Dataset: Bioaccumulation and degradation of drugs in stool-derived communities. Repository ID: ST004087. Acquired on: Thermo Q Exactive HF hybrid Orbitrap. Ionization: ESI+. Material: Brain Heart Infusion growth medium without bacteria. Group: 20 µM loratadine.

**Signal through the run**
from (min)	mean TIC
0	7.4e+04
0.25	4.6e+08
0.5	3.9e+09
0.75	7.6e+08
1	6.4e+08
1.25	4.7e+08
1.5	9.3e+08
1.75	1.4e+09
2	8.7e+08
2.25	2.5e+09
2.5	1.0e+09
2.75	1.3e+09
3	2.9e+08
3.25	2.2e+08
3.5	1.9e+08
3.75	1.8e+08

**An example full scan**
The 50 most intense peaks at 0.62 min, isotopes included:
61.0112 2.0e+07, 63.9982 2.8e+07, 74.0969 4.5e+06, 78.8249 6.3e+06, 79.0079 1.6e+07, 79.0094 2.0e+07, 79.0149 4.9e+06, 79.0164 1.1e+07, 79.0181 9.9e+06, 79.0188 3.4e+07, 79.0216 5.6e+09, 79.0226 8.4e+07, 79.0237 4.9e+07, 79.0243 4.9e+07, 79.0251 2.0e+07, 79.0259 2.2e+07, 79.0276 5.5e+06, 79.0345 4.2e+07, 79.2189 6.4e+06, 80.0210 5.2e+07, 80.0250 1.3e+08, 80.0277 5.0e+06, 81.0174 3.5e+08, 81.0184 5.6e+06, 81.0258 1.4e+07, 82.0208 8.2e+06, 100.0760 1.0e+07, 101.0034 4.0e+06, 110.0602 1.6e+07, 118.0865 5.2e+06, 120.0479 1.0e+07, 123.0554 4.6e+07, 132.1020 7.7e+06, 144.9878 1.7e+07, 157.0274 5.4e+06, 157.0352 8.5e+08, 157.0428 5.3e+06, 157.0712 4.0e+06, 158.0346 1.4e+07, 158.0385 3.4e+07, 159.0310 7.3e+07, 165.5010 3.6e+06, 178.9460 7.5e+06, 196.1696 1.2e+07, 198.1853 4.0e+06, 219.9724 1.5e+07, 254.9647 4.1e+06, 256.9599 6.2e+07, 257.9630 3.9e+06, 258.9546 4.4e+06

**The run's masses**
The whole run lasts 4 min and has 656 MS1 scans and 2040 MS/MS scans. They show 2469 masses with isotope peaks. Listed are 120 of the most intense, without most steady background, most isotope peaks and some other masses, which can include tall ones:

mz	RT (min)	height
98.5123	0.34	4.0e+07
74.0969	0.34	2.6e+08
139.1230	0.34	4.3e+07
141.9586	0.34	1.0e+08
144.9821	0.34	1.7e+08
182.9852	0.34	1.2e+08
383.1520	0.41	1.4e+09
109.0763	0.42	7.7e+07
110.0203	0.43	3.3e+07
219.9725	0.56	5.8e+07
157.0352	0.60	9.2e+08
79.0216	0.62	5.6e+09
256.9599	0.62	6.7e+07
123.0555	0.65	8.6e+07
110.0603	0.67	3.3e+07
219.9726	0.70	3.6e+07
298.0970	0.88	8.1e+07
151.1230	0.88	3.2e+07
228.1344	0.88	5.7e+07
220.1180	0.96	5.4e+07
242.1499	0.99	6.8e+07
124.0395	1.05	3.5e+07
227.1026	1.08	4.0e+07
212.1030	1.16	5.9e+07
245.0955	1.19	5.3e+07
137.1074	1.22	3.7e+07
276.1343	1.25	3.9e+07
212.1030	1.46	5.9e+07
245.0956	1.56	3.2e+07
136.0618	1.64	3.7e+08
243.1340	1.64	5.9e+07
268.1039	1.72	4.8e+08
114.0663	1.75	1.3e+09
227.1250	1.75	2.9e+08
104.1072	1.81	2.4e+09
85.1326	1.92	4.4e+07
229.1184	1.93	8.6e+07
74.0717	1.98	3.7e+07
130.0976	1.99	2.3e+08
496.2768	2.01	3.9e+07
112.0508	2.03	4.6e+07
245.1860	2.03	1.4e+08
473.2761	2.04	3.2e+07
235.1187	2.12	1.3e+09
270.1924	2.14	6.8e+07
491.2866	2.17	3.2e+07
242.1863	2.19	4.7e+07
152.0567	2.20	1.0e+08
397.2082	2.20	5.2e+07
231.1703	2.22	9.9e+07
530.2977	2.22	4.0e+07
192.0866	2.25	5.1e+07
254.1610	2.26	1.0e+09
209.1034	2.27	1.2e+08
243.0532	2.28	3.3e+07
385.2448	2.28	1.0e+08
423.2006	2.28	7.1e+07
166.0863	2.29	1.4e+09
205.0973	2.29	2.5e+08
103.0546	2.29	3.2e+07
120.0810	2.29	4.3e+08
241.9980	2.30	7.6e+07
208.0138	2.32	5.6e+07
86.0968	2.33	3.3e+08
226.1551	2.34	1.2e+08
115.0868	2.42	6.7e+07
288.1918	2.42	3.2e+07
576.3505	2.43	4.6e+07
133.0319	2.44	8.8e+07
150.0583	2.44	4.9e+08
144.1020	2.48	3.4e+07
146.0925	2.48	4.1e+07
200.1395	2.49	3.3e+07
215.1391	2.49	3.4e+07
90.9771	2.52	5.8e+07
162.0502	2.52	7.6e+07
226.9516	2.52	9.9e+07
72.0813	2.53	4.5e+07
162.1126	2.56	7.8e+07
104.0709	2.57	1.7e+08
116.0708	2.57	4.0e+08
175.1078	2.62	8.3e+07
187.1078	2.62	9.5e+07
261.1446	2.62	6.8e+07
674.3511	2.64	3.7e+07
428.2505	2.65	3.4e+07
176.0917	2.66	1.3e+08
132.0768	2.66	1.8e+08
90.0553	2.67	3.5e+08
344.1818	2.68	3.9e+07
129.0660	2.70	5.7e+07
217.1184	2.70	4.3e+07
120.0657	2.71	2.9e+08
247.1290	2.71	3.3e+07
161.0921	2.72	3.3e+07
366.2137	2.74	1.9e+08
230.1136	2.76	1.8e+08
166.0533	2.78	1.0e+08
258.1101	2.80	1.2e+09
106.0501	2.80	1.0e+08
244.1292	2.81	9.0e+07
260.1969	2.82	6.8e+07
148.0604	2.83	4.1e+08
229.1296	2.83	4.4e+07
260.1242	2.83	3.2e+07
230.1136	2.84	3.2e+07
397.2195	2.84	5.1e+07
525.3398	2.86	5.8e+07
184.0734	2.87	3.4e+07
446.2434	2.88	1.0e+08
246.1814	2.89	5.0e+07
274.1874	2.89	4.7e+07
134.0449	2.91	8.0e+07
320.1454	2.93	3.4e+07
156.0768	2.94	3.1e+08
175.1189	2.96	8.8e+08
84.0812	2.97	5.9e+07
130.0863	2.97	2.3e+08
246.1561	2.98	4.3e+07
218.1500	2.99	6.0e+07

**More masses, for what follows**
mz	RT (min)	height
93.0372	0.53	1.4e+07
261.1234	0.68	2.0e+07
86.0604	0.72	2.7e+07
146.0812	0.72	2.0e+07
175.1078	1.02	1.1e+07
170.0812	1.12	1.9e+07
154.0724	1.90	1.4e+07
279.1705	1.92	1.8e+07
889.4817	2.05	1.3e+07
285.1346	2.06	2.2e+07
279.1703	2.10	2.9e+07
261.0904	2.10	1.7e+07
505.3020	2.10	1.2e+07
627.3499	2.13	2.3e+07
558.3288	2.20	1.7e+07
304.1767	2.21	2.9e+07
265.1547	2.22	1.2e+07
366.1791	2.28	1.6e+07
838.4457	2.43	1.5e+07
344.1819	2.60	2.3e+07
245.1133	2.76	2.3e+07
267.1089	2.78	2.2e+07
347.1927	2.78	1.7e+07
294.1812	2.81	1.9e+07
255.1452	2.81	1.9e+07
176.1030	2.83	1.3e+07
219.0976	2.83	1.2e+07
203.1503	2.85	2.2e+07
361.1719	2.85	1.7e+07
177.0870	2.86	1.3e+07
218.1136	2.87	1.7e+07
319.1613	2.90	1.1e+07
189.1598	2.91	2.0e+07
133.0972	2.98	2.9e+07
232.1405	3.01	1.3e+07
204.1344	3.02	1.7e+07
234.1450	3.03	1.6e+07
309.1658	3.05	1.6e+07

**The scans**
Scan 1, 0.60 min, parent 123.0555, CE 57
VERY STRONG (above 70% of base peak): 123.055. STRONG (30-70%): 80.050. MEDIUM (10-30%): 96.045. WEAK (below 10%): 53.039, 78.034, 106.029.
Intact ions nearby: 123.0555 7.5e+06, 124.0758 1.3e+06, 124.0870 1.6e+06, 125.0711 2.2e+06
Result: The precursor loses CHN (hydrogen cyanide) to 96.045, CHNO (isocyanic acid) to 80.050. Level 2: Nicotinamide | C6H6N2O | [M+H]+ | NC(=O)c1cccnc1. (Organoheterocyclic compounds / Pyridines and derivatives)

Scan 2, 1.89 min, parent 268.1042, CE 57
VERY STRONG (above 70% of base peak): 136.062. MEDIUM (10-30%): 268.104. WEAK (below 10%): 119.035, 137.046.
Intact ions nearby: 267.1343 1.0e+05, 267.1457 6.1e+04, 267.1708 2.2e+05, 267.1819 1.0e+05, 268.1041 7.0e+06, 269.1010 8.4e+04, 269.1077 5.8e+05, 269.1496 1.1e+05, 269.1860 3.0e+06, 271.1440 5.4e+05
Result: Fragments: 137.046 C5H5N4O+, 136.062 C5H6N5+, 119.035 C5H3N4+. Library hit: Adenosine; C10H13N5O4; [M+H]+; Nc1ncnc2c1ncn2C1OC(CO)C(O)C1O. Compound class: Nucleosides, nucleotides, and analogues / Purine nucleosides.

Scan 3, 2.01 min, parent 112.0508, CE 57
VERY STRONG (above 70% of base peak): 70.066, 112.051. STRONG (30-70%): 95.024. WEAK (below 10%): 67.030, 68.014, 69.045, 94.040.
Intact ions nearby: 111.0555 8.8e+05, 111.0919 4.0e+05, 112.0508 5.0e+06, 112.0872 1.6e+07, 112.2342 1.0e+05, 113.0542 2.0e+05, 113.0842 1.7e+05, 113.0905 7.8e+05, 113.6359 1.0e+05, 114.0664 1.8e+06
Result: Precursor loses NH3 to 95.024. Assigned product ions: 95.024 C4H3N2O+, 94.040 C4H4N3+, 69.045 C3H5N2+. [M+H]+ of C4H5N3O, probably Cytosine, N=c1ccnc(O)[nH]1. The spectrum may be mixed.

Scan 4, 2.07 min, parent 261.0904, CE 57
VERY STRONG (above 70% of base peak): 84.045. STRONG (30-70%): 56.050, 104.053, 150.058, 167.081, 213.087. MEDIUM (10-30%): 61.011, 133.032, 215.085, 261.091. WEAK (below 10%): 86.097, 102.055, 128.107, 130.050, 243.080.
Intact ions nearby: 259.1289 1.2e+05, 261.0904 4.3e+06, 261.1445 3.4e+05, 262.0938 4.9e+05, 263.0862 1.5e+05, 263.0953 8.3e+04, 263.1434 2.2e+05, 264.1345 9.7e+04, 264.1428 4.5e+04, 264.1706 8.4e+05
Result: Losses: CH4S (methanethiol) to 213.087. Level 3: C10H16N2O4S | [M+H]+ | PyroGlu-Met or isomer | CSCCC(NC(=O)C1CCC(=O)N1)C(=O)O. Belongs to Carboxylic acids and derivatives.

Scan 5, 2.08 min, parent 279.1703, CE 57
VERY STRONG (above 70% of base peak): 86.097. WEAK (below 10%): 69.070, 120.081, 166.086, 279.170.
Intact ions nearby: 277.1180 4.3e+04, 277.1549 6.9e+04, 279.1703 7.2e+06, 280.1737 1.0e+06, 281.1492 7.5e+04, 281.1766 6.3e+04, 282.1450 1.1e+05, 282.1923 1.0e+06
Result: Fragments: 166.086 C9H12NO2+, 120.081 C8H10N+, 86.097 C5H12N+, 69.070 C5H9+. [M+H]+ of C15H22N2O3; a weak lead is H-Leu-Phe-OH, CC(C)CC(N)C(=O)NC(Cc1ccccc1)C(=O)O or something close to it. Class: Carboxylic acids and derivatives.

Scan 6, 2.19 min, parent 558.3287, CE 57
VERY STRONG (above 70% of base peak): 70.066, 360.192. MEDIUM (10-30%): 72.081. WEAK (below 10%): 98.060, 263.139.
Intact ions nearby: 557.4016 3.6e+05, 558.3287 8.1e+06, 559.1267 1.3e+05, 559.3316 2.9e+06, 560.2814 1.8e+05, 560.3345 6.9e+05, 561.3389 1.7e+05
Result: Peaks explained: 72.081 C4H10N+, 70.066 C4H8N+. [M+H]+ of C29H43N5O6; probably CC(C)C(N)C(=O)NC(C(=O)N1CCCC1C(=O)N1CCCC1C(=O)NC(Cc1ccccc1)C(=O)O)C(C)C or a near isomer. Class: Polypeptides.

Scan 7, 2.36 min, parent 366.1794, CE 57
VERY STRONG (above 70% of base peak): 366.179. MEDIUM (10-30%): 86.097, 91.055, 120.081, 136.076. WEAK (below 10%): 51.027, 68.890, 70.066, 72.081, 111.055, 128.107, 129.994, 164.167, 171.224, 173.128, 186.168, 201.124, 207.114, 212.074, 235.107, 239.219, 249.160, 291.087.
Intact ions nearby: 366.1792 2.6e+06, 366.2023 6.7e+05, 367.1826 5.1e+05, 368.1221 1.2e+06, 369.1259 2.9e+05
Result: [M+K]+ of C16H29N3O4; a weak lead is Leu-Val-Pro, CC(C)CC(N)C(=O)NC(C(=O)N1CCCC1C(=O)O)C(C)C or something close to it. Class: Carboxylic acids and derivatives. Another ion of the same compound would help confirm this.

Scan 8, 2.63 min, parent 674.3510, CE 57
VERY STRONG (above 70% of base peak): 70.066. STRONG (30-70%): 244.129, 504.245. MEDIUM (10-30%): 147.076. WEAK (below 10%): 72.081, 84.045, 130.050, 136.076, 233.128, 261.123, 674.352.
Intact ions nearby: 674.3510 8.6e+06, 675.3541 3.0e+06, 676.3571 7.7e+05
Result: Assigned ions: 244.129 C10H18N3O4+, 70.066 C4H8N+. [M+H]+ of C32H47N7O9; a weak lead is CC(N)C(=O)NC(C(=O)N1CCCC1C(=O)NC(Cc1ccc(O)cc1)C(=O)N1CCCC1C(=O)NC(CCC(N)=O)C(=O)O)C(C)C or something close to it. Class: Carboxylic acids and derivatives.

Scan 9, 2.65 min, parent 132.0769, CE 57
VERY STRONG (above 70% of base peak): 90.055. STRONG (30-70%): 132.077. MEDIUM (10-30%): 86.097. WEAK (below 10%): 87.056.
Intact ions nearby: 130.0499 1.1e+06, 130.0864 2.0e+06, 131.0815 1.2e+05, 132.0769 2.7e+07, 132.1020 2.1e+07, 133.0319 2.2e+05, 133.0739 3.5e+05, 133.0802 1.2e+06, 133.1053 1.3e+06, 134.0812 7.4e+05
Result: Fragment formulas: 90.055 C3H8NO2+, 87.056 C3H7N2O+. [M+H]+ of C4H9N3O2, probably Creatine, CN(CC(=O)O)C(=N)N. Class: Carboxylic acids and derivatives.
Possible structures for C4H9N3O2 [M+H]+ (probability):
0.89 Creatine, CN(CC(=O)O)C(=N)N
0.11 not listed

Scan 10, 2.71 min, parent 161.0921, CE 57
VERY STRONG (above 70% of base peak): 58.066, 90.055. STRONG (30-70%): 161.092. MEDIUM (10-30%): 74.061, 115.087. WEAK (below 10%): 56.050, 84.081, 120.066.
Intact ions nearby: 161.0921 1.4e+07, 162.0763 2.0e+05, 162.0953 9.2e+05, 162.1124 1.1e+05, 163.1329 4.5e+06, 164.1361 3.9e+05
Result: Precursor loses CH2O2 to 115.087. Assigned product ions: 115.087 C5H11N2O+, 90.055 C3H8NO2+, 58.066 C3H8N+. [M+H]+ of C6H12N2O3; probably alanyl-L-alanine, CC(N)C(=O)NC(C)C(=O)O or a near isomer. Class: Carboxylic acids and derivatives.

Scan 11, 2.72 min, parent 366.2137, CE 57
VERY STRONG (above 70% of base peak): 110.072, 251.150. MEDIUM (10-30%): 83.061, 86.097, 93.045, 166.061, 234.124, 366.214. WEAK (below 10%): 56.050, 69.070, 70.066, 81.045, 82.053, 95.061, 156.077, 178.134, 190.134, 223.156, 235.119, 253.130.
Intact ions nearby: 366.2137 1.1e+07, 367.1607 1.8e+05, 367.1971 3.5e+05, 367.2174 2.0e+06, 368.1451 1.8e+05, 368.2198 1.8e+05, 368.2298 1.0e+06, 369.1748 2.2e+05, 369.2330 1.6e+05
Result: Fragments: 251.150 C12H19N4O2+, 234.124 C12H16N3O2+, 166.061 C7H8N3O2+, 110.072 C5H8N3+, 93.045 C5H5N2+, 83.061 C4H7N2+. [M+H]+ of C17H27N5O4; a weak lead is CC(C)CC(N)C(=O)NC(Cc1cnc[nH]1)C(=O)N1CCCC1C(=O)O or something close to it.
Possible structures for C17H27N5O4 [M+H]+ (probability):
0.39 CC(C)CC(N)C(=O)NC(Cc1cnc[nH]1)C(=O)N1CCCC1C(=O)O
0.17 CCC(C)C(N)C(=O)NC(Cc1cnc[nH]1)C(=O)N1CCCC1C(=O)O
0.44 not listed

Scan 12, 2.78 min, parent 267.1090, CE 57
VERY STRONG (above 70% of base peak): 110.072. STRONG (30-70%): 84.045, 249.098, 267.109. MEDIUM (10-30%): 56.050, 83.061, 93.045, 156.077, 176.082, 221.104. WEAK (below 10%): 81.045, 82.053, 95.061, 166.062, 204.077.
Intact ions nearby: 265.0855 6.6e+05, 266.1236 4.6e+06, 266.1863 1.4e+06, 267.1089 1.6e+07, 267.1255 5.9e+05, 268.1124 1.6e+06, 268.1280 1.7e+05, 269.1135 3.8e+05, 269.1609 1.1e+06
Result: Precursor loses H2O to 249.098, CH2O2 to 221.104. Assigned product ions: 249.098 C11H13N4O3+, 156.077 C6H10N3O2+, 110.072 C5H8N3+, 84.045 C4H6NO+. [M+H]+ of C11H14N4O4; a weak lead is O=C1CCC(C(=O)NC(Cc2cnc[nH]2)C(=O)O)N1 or something close to it. Class: Carboxylic acids and derivatives.

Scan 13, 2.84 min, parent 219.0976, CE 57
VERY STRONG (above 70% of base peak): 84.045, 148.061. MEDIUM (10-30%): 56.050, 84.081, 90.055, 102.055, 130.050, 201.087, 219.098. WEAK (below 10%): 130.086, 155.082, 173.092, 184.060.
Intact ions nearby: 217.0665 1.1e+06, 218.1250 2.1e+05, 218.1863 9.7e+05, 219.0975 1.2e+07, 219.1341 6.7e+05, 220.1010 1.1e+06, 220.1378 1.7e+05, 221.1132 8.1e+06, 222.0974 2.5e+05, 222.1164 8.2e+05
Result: Precursor loses H2O to 201.087, C5H7NO3 to 90.055. Assigned product ions: 201.087 C8H13N2O4+, 148.061 C5H10NO4+, 84.045 C4H6NO+. [M+H]+ of C8H14N2O5; probably Alanine glutamate, CC(N)C(=O)NC(CCC(=O)O)C(=O)O or a near isomer. Class: Carboxylic acids and derivatives.

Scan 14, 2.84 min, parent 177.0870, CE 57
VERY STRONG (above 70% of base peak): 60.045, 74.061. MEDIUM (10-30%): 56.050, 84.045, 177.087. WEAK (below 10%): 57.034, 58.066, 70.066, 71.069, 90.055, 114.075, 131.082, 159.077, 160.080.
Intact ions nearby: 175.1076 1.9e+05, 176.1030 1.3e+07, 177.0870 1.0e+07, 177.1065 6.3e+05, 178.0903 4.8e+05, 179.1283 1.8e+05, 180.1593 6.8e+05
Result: [M+H]+ of C6H12N2O4; a weak lead is H-ser-ala-oh, CC(NC(=O)C(N)CO)C(=O)O or something close to it. Class: Carboxylic acids and derivatives.

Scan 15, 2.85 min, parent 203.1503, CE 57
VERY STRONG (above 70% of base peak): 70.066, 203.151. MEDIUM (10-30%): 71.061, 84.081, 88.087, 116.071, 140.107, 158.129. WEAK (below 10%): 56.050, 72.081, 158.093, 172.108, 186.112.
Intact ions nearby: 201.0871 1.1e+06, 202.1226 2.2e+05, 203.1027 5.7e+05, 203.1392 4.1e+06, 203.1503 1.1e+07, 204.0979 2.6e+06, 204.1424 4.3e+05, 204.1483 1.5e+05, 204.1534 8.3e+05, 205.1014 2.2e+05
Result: Precursor loses CH3NO to 158.129. Assigned ions: 158.129 C7H16N3O+, 116.071 C5H10NO2+, 88.087 C3H10N3+, 84.081 C5H10N+, 71.061 C3H7N2+, 70.066 C4H8N+. Tentatively Symmetric dimethylarginine, CN=C(NC)NCCCC(N)C(=O)O (C8H18N4O2, [M+H]+). Class: Carboxylic acids and derivatives.
Possible structures for C8H18N4O2 [M+H]+ (probability):
0.63 Symmetric dimethylarginine, CN=C(NC)NCCCC(N)C(=O)O
0.03 N,N-dimethylarginine, [H]N=C(NCCCC(N)C(=O)O)N(C)C
0.34 not listed

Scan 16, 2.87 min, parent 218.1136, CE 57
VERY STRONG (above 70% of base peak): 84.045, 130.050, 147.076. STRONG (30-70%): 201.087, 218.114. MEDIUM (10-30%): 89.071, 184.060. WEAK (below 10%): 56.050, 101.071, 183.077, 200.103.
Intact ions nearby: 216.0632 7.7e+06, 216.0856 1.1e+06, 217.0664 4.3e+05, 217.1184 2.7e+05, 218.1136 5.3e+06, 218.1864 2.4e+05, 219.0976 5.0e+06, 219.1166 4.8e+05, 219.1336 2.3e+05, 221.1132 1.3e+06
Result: Precursor loses NH3 to 201.087, C5H7NO3 to 89.071. Fragment formulas: 201.087 C8H13N2O4+, 147.076 C5H11N2O3+, 130.050 C5H8NO3+, 89.071 C3H9N2O+, 84.045 C4H6NO+, 56.050 C3H6N+. [M+H]+ of C8H15N3O4; a weak lead is Alanyl-l-glutamine, CC(N)C(=O)NC(CCC(N)=O)C(=O)O or something close to it. Class: Carboxylic acids and derivatives.

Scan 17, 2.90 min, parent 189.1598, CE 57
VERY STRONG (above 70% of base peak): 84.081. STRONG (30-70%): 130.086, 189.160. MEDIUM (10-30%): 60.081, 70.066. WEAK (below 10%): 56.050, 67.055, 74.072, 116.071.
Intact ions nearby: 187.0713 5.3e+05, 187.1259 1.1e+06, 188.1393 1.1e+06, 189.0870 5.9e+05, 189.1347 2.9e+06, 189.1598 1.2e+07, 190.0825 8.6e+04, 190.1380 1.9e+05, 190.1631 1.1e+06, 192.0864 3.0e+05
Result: The precursor loses C3H9N (trimethylamine) to 130.086. Diagnostic: 60.081 protonated trimethylamine. Nepsilon,nepsilon,nepsilon-trimethyllysine, C9H20N2O2, [M+H]+, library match (level 2). SMILES C[N+](C)(C)CCCCC(N)C(=O)[O-]. Class: Organic acids and derivatives > Carboxylic acids and derivatives.

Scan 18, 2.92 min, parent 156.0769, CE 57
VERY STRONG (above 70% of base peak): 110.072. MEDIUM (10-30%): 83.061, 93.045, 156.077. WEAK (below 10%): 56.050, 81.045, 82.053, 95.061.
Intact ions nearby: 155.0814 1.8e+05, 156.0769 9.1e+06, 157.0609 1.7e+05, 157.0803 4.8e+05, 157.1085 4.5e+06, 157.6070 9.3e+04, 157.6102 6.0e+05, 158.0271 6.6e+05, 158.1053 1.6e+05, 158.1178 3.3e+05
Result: Neutral losses: CH2O2 (formic acid (or H2O + CO)) to 110.072. Characteristic ions: 110.072 histidine immonium. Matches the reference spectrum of histidine. Formula C6H9N3O2, ion [M+H]+, structure NC(Cc1cnc[nH]1)C(=O)O. Class: Organic acids and derivatives > Carboxylic acids and derivatives.

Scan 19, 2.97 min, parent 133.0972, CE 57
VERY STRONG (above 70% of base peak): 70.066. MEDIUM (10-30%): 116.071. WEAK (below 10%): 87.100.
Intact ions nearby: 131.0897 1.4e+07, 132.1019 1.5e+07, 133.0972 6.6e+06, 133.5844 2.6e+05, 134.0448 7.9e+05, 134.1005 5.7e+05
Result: Precursor loses NH3 to 116.071. Fragment formulas: 116.071 C5H10NO2+, 70.066 C4H8N+. [M+H]+ of C5H12N2O2, probably Ornithine, NCCCC(N)C(=O)O. Class: Carboxylic acids and derivatives.
Possible structures for C5H12N2O2 [M+H]+ (probability):
0.83 Ornithine, NCCCC(N)C(=O)O
0.17 not listed

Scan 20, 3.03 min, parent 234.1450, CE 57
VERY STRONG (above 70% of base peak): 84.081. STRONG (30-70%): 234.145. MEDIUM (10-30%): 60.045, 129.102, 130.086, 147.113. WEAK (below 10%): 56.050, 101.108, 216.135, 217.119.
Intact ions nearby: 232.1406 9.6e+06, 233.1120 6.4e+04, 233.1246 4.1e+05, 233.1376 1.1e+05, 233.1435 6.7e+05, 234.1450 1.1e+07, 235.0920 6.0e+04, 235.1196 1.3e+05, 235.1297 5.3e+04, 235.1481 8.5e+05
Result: Peaks explained: 129.102 C6H13N2O+, 84.081 C5H10N+, 60.045 C2H6NO+. [M+H]+ of C9H19N3O4; probably Seryl-lysine, NCCCCC(NC(=O)C(N)CO)C(=O)O or a near isomer. Class: Carboxylic acids and derivatives.

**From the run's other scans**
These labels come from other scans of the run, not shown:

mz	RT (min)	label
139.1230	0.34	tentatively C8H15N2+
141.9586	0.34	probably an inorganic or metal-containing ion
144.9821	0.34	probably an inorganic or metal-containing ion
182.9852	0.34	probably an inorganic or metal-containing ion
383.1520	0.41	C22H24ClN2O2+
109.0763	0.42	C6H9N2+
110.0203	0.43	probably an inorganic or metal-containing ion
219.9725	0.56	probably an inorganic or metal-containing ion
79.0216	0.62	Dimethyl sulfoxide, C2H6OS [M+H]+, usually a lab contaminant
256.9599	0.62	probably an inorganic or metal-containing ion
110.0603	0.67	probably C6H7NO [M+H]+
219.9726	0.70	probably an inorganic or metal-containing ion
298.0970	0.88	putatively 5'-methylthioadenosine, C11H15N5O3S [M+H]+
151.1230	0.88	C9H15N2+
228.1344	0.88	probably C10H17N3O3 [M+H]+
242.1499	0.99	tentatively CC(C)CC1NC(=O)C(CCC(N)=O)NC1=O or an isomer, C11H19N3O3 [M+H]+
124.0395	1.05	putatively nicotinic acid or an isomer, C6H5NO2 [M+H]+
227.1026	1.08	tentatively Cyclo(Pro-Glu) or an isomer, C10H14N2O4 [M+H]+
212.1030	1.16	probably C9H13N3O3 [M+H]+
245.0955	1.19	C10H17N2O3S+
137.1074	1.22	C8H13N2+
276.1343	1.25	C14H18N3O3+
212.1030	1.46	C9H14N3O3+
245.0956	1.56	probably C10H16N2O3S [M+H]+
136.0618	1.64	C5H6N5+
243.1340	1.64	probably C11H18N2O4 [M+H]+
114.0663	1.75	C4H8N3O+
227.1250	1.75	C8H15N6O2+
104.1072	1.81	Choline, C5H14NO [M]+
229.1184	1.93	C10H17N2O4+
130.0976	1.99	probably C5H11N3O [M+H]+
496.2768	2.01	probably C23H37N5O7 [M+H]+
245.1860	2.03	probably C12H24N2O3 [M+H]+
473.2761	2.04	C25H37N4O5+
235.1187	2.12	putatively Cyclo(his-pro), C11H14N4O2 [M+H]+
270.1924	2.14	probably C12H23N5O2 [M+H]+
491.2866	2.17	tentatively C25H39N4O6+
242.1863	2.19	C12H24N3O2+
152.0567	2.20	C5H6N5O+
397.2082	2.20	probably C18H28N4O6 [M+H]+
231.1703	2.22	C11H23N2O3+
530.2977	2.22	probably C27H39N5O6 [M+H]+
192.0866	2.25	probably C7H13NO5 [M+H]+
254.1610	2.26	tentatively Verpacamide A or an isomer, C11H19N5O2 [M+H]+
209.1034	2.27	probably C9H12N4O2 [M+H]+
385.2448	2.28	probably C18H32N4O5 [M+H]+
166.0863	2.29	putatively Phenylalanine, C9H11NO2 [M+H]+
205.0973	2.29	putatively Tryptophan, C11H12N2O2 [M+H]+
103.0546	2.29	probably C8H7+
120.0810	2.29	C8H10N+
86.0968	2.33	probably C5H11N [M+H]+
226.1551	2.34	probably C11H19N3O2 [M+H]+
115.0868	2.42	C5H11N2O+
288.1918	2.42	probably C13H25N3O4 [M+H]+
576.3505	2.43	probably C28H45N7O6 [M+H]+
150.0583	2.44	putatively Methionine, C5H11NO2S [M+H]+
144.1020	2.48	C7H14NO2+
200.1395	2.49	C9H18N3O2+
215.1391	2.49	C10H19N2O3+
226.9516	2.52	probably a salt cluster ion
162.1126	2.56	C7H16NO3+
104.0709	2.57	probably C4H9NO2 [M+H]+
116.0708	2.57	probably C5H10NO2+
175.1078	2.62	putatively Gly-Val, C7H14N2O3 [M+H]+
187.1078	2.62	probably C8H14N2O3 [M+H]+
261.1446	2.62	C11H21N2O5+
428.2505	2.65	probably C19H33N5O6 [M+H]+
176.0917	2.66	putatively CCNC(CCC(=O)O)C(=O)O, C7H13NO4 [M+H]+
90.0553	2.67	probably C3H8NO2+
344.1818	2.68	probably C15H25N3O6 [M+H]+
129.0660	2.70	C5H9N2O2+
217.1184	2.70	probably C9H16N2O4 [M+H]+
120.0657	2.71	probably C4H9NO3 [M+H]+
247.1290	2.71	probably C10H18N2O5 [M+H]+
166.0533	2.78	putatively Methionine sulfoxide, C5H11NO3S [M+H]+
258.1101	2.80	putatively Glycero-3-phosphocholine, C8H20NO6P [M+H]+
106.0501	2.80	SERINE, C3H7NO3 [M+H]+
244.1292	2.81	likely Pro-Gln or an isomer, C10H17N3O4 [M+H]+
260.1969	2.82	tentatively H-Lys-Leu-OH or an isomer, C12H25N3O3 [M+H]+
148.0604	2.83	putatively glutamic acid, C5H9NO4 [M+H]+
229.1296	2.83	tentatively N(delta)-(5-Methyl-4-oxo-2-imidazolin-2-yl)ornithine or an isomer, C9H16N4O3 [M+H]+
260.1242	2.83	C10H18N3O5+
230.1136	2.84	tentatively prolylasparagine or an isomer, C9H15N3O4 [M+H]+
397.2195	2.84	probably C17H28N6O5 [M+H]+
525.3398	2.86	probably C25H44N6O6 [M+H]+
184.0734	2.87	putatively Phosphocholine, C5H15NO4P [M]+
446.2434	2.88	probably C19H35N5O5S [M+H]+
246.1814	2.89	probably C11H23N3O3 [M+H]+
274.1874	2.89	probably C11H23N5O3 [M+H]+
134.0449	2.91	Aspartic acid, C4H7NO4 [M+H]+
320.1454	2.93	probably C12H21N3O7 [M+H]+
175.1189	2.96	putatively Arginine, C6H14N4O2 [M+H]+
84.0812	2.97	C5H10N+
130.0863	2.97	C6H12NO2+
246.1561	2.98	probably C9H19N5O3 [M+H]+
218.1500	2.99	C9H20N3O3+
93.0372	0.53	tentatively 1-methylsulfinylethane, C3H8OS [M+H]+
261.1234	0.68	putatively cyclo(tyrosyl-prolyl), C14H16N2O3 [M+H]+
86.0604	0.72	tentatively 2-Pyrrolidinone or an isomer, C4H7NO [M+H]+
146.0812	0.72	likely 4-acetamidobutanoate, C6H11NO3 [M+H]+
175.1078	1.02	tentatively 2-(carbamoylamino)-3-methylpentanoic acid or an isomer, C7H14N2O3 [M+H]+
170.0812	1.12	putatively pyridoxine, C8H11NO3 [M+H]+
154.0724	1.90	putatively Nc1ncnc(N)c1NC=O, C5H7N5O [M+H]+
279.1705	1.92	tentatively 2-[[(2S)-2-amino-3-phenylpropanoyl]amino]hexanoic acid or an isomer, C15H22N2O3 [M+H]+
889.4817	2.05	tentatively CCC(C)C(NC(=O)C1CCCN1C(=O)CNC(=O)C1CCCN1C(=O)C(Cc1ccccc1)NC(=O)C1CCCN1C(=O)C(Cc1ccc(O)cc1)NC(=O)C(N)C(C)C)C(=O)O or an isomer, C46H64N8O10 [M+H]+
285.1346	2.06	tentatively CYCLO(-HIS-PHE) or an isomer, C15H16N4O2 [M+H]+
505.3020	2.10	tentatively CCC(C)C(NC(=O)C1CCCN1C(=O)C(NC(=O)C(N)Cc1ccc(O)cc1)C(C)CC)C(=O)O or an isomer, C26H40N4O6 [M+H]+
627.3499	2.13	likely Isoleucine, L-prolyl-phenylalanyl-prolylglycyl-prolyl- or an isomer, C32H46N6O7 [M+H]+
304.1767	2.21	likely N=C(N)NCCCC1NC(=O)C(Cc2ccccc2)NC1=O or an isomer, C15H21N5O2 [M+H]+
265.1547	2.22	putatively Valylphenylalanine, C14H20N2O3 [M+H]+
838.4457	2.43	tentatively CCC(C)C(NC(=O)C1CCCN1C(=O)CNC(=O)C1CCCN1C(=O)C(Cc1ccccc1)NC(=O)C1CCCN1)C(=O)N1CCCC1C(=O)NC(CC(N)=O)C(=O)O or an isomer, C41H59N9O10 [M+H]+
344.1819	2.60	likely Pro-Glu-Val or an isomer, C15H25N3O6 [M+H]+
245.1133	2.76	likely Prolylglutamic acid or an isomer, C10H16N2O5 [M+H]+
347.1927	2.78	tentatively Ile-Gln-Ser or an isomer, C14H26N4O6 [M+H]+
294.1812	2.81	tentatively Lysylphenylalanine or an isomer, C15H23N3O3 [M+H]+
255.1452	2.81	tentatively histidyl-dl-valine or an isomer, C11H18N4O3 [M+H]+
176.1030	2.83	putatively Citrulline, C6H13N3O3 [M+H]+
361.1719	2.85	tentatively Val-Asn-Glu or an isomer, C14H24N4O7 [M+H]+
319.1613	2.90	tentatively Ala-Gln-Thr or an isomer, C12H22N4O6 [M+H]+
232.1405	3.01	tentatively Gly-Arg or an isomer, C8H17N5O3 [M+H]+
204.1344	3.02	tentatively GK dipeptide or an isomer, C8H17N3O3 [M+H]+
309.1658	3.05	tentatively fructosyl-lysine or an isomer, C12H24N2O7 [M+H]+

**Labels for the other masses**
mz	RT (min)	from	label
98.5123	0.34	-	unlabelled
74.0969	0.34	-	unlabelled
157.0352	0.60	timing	probably [2M+H]+ of the molecule that gives 79.0216 (Dimethyl sulfoxide), usually a lab contaminant
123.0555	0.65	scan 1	putatively Nicotinamide, C6H6N2O [M+H]+
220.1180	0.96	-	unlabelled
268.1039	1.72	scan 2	putatively Adenosine, C10H13N5O4 [M+H]+
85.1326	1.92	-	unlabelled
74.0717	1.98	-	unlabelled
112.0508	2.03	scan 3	likely Cytosine, C4H5N3O [M+H]+ (the spectrum may be mixed)
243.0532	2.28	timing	probably [M+K]+ of the molecule that gives 205.0973 (putatively Tryptophan)
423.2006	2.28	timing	probably [M+K]+ of the molecule that gives 385.2448 (C18H32N4O5)
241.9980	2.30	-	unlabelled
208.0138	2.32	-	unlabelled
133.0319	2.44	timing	probably [M+H-NH3]+ of the molecule that gives 150.0583 (putatively Methionine)
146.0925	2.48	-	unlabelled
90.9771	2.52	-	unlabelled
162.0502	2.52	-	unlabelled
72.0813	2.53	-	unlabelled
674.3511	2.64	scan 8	tentatively CC(N)C(=O)NC(C(=O)N1CCCC1C(=O)NC(Cc1ccc(O)cc1)C(=O)N1CCCC1C(=O)NC(CCC(N)=O)C(=O)O)C(C)C or an isomer, C32H47N7O9 [M+H]+
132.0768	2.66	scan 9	likely Creatine, C4H9N3O2 [M+H]+
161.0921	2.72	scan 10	likely alanyl-L-alanine or an isomer, C6H12N2O3 [M+H]+
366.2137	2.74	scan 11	tentatively CC(C)CC(N)C(=O)NC(Cc1cnc[nH]1)C(=O)N1CCCC1C(=O)O or an isomer, C17H27N5O4 [M+H]+
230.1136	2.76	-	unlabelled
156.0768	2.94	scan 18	putatively histidine, C6H9N3O2 [M+H]+
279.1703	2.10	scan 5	tentatively H-Leu-Phe-OH or an isomer, C15H22N2O3 [M+H]+
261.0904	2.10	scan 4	tentatively PyroGlu-Met or an isomer, C10H16N2O4S [M+H]+
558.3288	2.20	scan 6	likely CC(C)C(N)C(=O)NC(C(=O)N1CCCC1C(=O)N1CCCC1C(=O)NC(Cc1ccccc1)C(=O)O)C(C)C or an isomer, C29H43N5O6 [M+H]+
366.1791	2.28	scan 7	tentatively Leu-Val-Pro or an isomer, C16H29N3O4 [M+K]+
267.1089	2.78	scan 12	tentatively O=C1CCC(C(=O)NC(Cc2cnc[nH]2)C(=O)O)N1 or an isomer, C11H14N4O4 [M+H]+
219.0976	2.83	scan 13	likely Alanine glutamate or an isomer, C8H14N2O5 [M+H]+
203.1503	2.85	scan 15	tentatively Symmetric dimethylarginine, C8H18N4O2 [M+H]+
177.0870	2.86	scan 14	tentatively H-ser-ala-oh or an isomer, C6H12N2O4 [M+H]+
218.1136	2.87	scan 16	tentatively Alanyl-l-glutamine or an isomer, C8H15N3O4 [M+H]+
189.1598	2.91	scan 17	putatively Nepsilon,nepsilon,nepsilon-trimethyllysine, C9H20N2O2 [M+H]+
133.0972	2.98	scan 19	likely Ornithine, C5H12N2O2 [M+H]+
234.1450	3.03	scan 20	likely Seryl-lysine or an isomer, C9H19N3O4 [M+H]+

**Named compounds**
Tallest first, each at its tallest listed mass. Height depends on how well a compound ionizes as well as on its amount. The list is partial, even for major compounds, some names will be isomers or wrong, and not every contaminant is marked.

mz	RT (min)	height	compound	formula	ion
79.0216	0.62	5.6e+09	Dimethyl sulfoxide, usually a lab contaminant	C2H6OS	[M+H]+
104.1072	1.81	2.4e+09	Choline	C5H14NO	[M]+
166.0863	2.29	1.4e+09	putatively Phenylalanine	C9H11NO2	[M+H]+
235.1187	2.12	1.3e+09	putatively Cyclo(his-pro)	C11H14N4O2	[M+H]+
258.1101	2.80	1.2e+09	putatively Glycero-3-phosphocholine	C8H20NO6P	[M+H]+
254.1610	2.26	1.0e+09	tentatively Verpacamide A or an isomer	C11H19N5O2	[M+H]+
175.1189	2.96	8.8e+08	putatively Arginine	C6H14N4O2	[M+H]+
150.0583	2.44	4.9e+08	putatively Methionine	C5H11NO2S	[M+H]+
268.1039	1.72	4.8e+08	putatively Adenosine	C10H13N5O4	[M+H]+
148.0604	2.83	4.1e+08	putatively glutamic acid	C5H9NO4	[M+H]+
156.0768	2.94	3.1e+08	putatively histidine	C6H9N3O2	[M+H]+
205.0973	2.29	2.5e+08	putatively Tryptophan	C11H12N2O2	[M+H]+
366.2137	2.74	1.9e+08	tentatively CC(C)CC(N)C(=O)NC(Cc1cnc[nH]1)C(=O)N1CCCC1C(=O)O or an isomer	C17H27N5O4	[M+H]+
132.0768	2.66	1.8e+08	likely Creatine	C4H9N3O2	[M+H]+
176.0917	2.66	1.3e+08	putatively CCNC(CCC(=O)O)C(=O)O	C7H13NO4	[M+H]+
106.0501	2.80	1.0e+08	SERINE	C3H7NO3	[M+H]+
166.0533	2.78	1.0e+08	putatively Methionine sulfoxide	C5H11NO3S	[M+H]+
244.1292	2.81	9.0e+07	likely Pro-Gln or an isomer	C10H17N3O4	[M+H]+
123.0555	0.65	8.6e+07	putatively Nicotinamide	C6H6N2O	[M+H]+
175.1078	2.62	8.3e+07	putatively Gly-Val	C7H14N2O3	[M+H]+
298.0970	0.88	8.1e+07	putatively 5'-methylthioadenosine	C11H15N5O3S	[M+H]+
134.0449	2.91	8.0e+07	Aspartic acid	C4H7NO4	[M+H]+
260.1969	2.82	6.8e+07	tentatively H-Lys-Leu-OH or an isomer	C12H25N3O3	[M+H]+
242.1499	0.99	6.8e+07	tentatively CC(C)CC1NC(=O)C(CCC(N)=O)NC1=O or an isomer	C11H19N3O3	[M+H]+
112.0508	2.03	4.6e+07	likely Cytosine (the spectrum may be mixed)	C4H5N3O	[M+H]+
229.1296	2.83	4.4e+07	tentatively N(delta)-(5-Methyl-4-oxo-2-imidazolin-2-yl)ornithine or an isomer	C9H16N4O3	[M+H]+
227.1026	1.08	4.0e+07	tentatively Cyclo(Pro-Glu) or an isomer	C10H14N2O4	[M+H]+
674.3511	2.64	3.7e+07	tentatively CC(N)C(=O)NC(C(=O)N1CCCC1C(=O)NC(Cc1ccc(O)cc1)C(=O)N1CCCC1C(=O)NC(CCC(N)=O)C(=O)O)C(C)C or an isomer	C32H47N7O9	[M+H]+
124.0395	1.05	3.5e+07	putatively nicotinic acid or an isomer	C6H5NO2	[M+H]+
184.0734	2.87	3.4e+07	putatively Phosphocholine	C5H15NO4P	[M]+
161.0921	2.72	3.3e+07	likely alanyl-L-alanine or an isomer	C6H12N2O3	[M+H]+
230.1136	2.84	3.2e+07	tentatively prolylasparagine or an isomer	C9H15N3O4	[M+H]+
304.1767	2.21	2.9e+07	likely N=C(N)NCCCC1NC(=O)C(Cc2ccccc2)NC1=O or an isomer	C15H21N5O2	[M+H]+
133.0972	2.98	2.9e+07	likely Ornithine	C5H12N2O2	[M+H]+
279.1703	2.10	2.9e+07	tentatively H-Leu-Phe-OH or an isomer	C15H22N2O3	[M+H]+
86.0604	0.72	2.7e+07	tentatively 2-Pyrrolidinone or an isomer	C4H7NO	[M+H]+
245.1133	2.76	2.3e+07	likely Prolylglutamic acid or an isomer	C10H16N2O5	[M+H]+
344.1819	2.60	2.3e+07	likely Pro-Glu-Val or an isomer	C15H25N3O6	[M+H]+
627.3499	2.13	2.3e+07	likely Isoleucine, L-prolyl-phenylalanyl-prolylglycyl-prolyl- or an isomer	C32H46N6O7	[M+H]+
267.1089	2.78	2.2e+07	tentatively O=C1CCC(C(=O)NC(Cc2cnc[nH]2)C(=O)O)N1 or an isomer	C11H14N4O4	[M+H]+
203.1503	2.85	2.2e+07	tentatively Symmetric dimethylarginine	C8H18N4O2	[M+H]+
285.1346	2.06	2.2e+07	tentatively CYCLO(-HIS-PHE) or an isomer	C15H16N4O2	[M+H]+
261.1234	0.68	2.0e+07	putatively cyclo(tyrosyl-prolyl)	C14H16N2O3	[M+H]+
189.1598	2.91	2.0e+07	putatively Nepsilon,nepsilon,nepsilon-trimethyllysine	C9H20N2O2	[M+H]+
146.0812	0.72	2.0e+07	likely 4-acetamidobutanoate	C6H11NO3	[M+H]+
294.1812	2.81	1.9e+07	tentatively Lysylphenylalanine or an isomer	C15H23N3O3	[M+H]+
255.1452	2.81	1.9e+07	tentatively histidyl-dl-valine or an isomer	C11H18N4O3	[M+H]+
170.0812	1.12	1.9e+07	putatively pyridoxine	C8H11NO3	[M+H]+
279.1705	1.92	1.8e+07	tentatively 2-[[(2S)-2-amino-3-phenylpropanoyl]amino]hexanoic acid or an isomer	C15H22N2O3	[M+H]+
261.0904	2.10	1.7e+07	tentatively PyroGlu-Met or an isomer	C10H16N2O4S	[M+H]+
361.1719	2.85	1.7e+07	tentatively Val-Asn-Glu or an isomer	C14H24N4O7	[M+H]+
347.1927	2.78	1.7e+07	tentatively Ile-Gln-Ser or an isomer	C14H26N4O6	[M+H]+
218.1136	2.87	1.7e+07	tentatively Alanyl-l-glutamine or an isomer	C8H15N3O4	[M+H]+
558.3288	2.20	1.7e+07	likely CC(C)C(N)C(=O)NC(C(=O)N1CCCC1C(=O)N1CCCC1C(=O)NC(Cc1ccccc1)C(=O)O)C(C)C or an isomer	C29H43N5O6	[M+H]+
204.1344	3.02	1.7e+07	tentatively GK dipeptide or an isomer	C8H17N3O3	[M+H]+
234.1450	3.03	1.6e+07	likely Seryl-lysine or an isomer	C9H19N3O4	[M+H]+
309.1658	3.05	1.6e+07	tentatively fructosyl-lysine or an isomer	C12H24N2O7	[M+H]+
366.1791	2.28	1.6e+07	tentatively Leu-Val-Pro or an isomer	C16H29N3O4	[M+K]+
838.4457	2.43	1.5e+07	tentatively CCC(C)C(NC(=O)C1CCCN1C(=O)CNC(=O)C1CCCN1C(=O)C(Cc1ccccc1)NC(=O)C1CCCN1)C(=O)N1CCCC1C(=O)NC(CC(N)=O)C(=O)O or an isomer	C41H59N9O10	[M+H]+
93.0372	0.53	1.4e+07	tentatively 1-methylsulfinylethane	C3H8OS	[M+H]+
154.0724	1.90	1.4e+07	putatively Nc1ncnc(N)c1NC=O	C5H7N5O	[M+H]+
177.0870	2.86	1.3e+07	tentatively H-ser-ala-oh or an isomer	C6H12N2O4	[M+H]+
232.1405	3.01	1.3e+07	tentatively Gly-Arg or an isomer	C8H17N5O3	[M+H]+
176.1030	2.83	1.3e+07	putatively Citrulline	C6H13N3O3	[M+H]+
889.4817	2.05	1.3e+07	tentatively CCC(C)C(NC(=O)C1CCCN1C(=O)CNC(=O)C1CCCN1C(=O)C(Cc1ccccc1)NC(=O)C1CCCN1C(=O)C(Cc1ccc(O)cc1)NC(=O)C(N)C(C)C)C(=O)O or an isomer	C46H64N8O10	[M+H]+
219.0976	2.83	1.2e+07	likely Alanine glutamate or an isomer	C8H14N2O5	[M+H]+
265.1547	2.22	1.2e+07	putatively Valylphenylalanine	C14H20N2O3	[M+H]+
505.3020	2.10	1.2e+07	tentatively CCC(C)C(NC(=O)C1CCCN1C(=O)C(NC(=O)C(N)Cc1ccc(O)cc1)C(C)CC)C(=O)O or an isomer	C26H40N4O6	[M+H]+
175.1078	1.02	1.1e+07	tentatively 2-(carbamoylamino)-3-methylpentanoic acid or an isomer	C7H14N2O3	[M+H]+
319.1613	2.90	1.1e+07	tentatively Ala-Gln-Thr or an isomer	C12H22N4O6	[M+H]+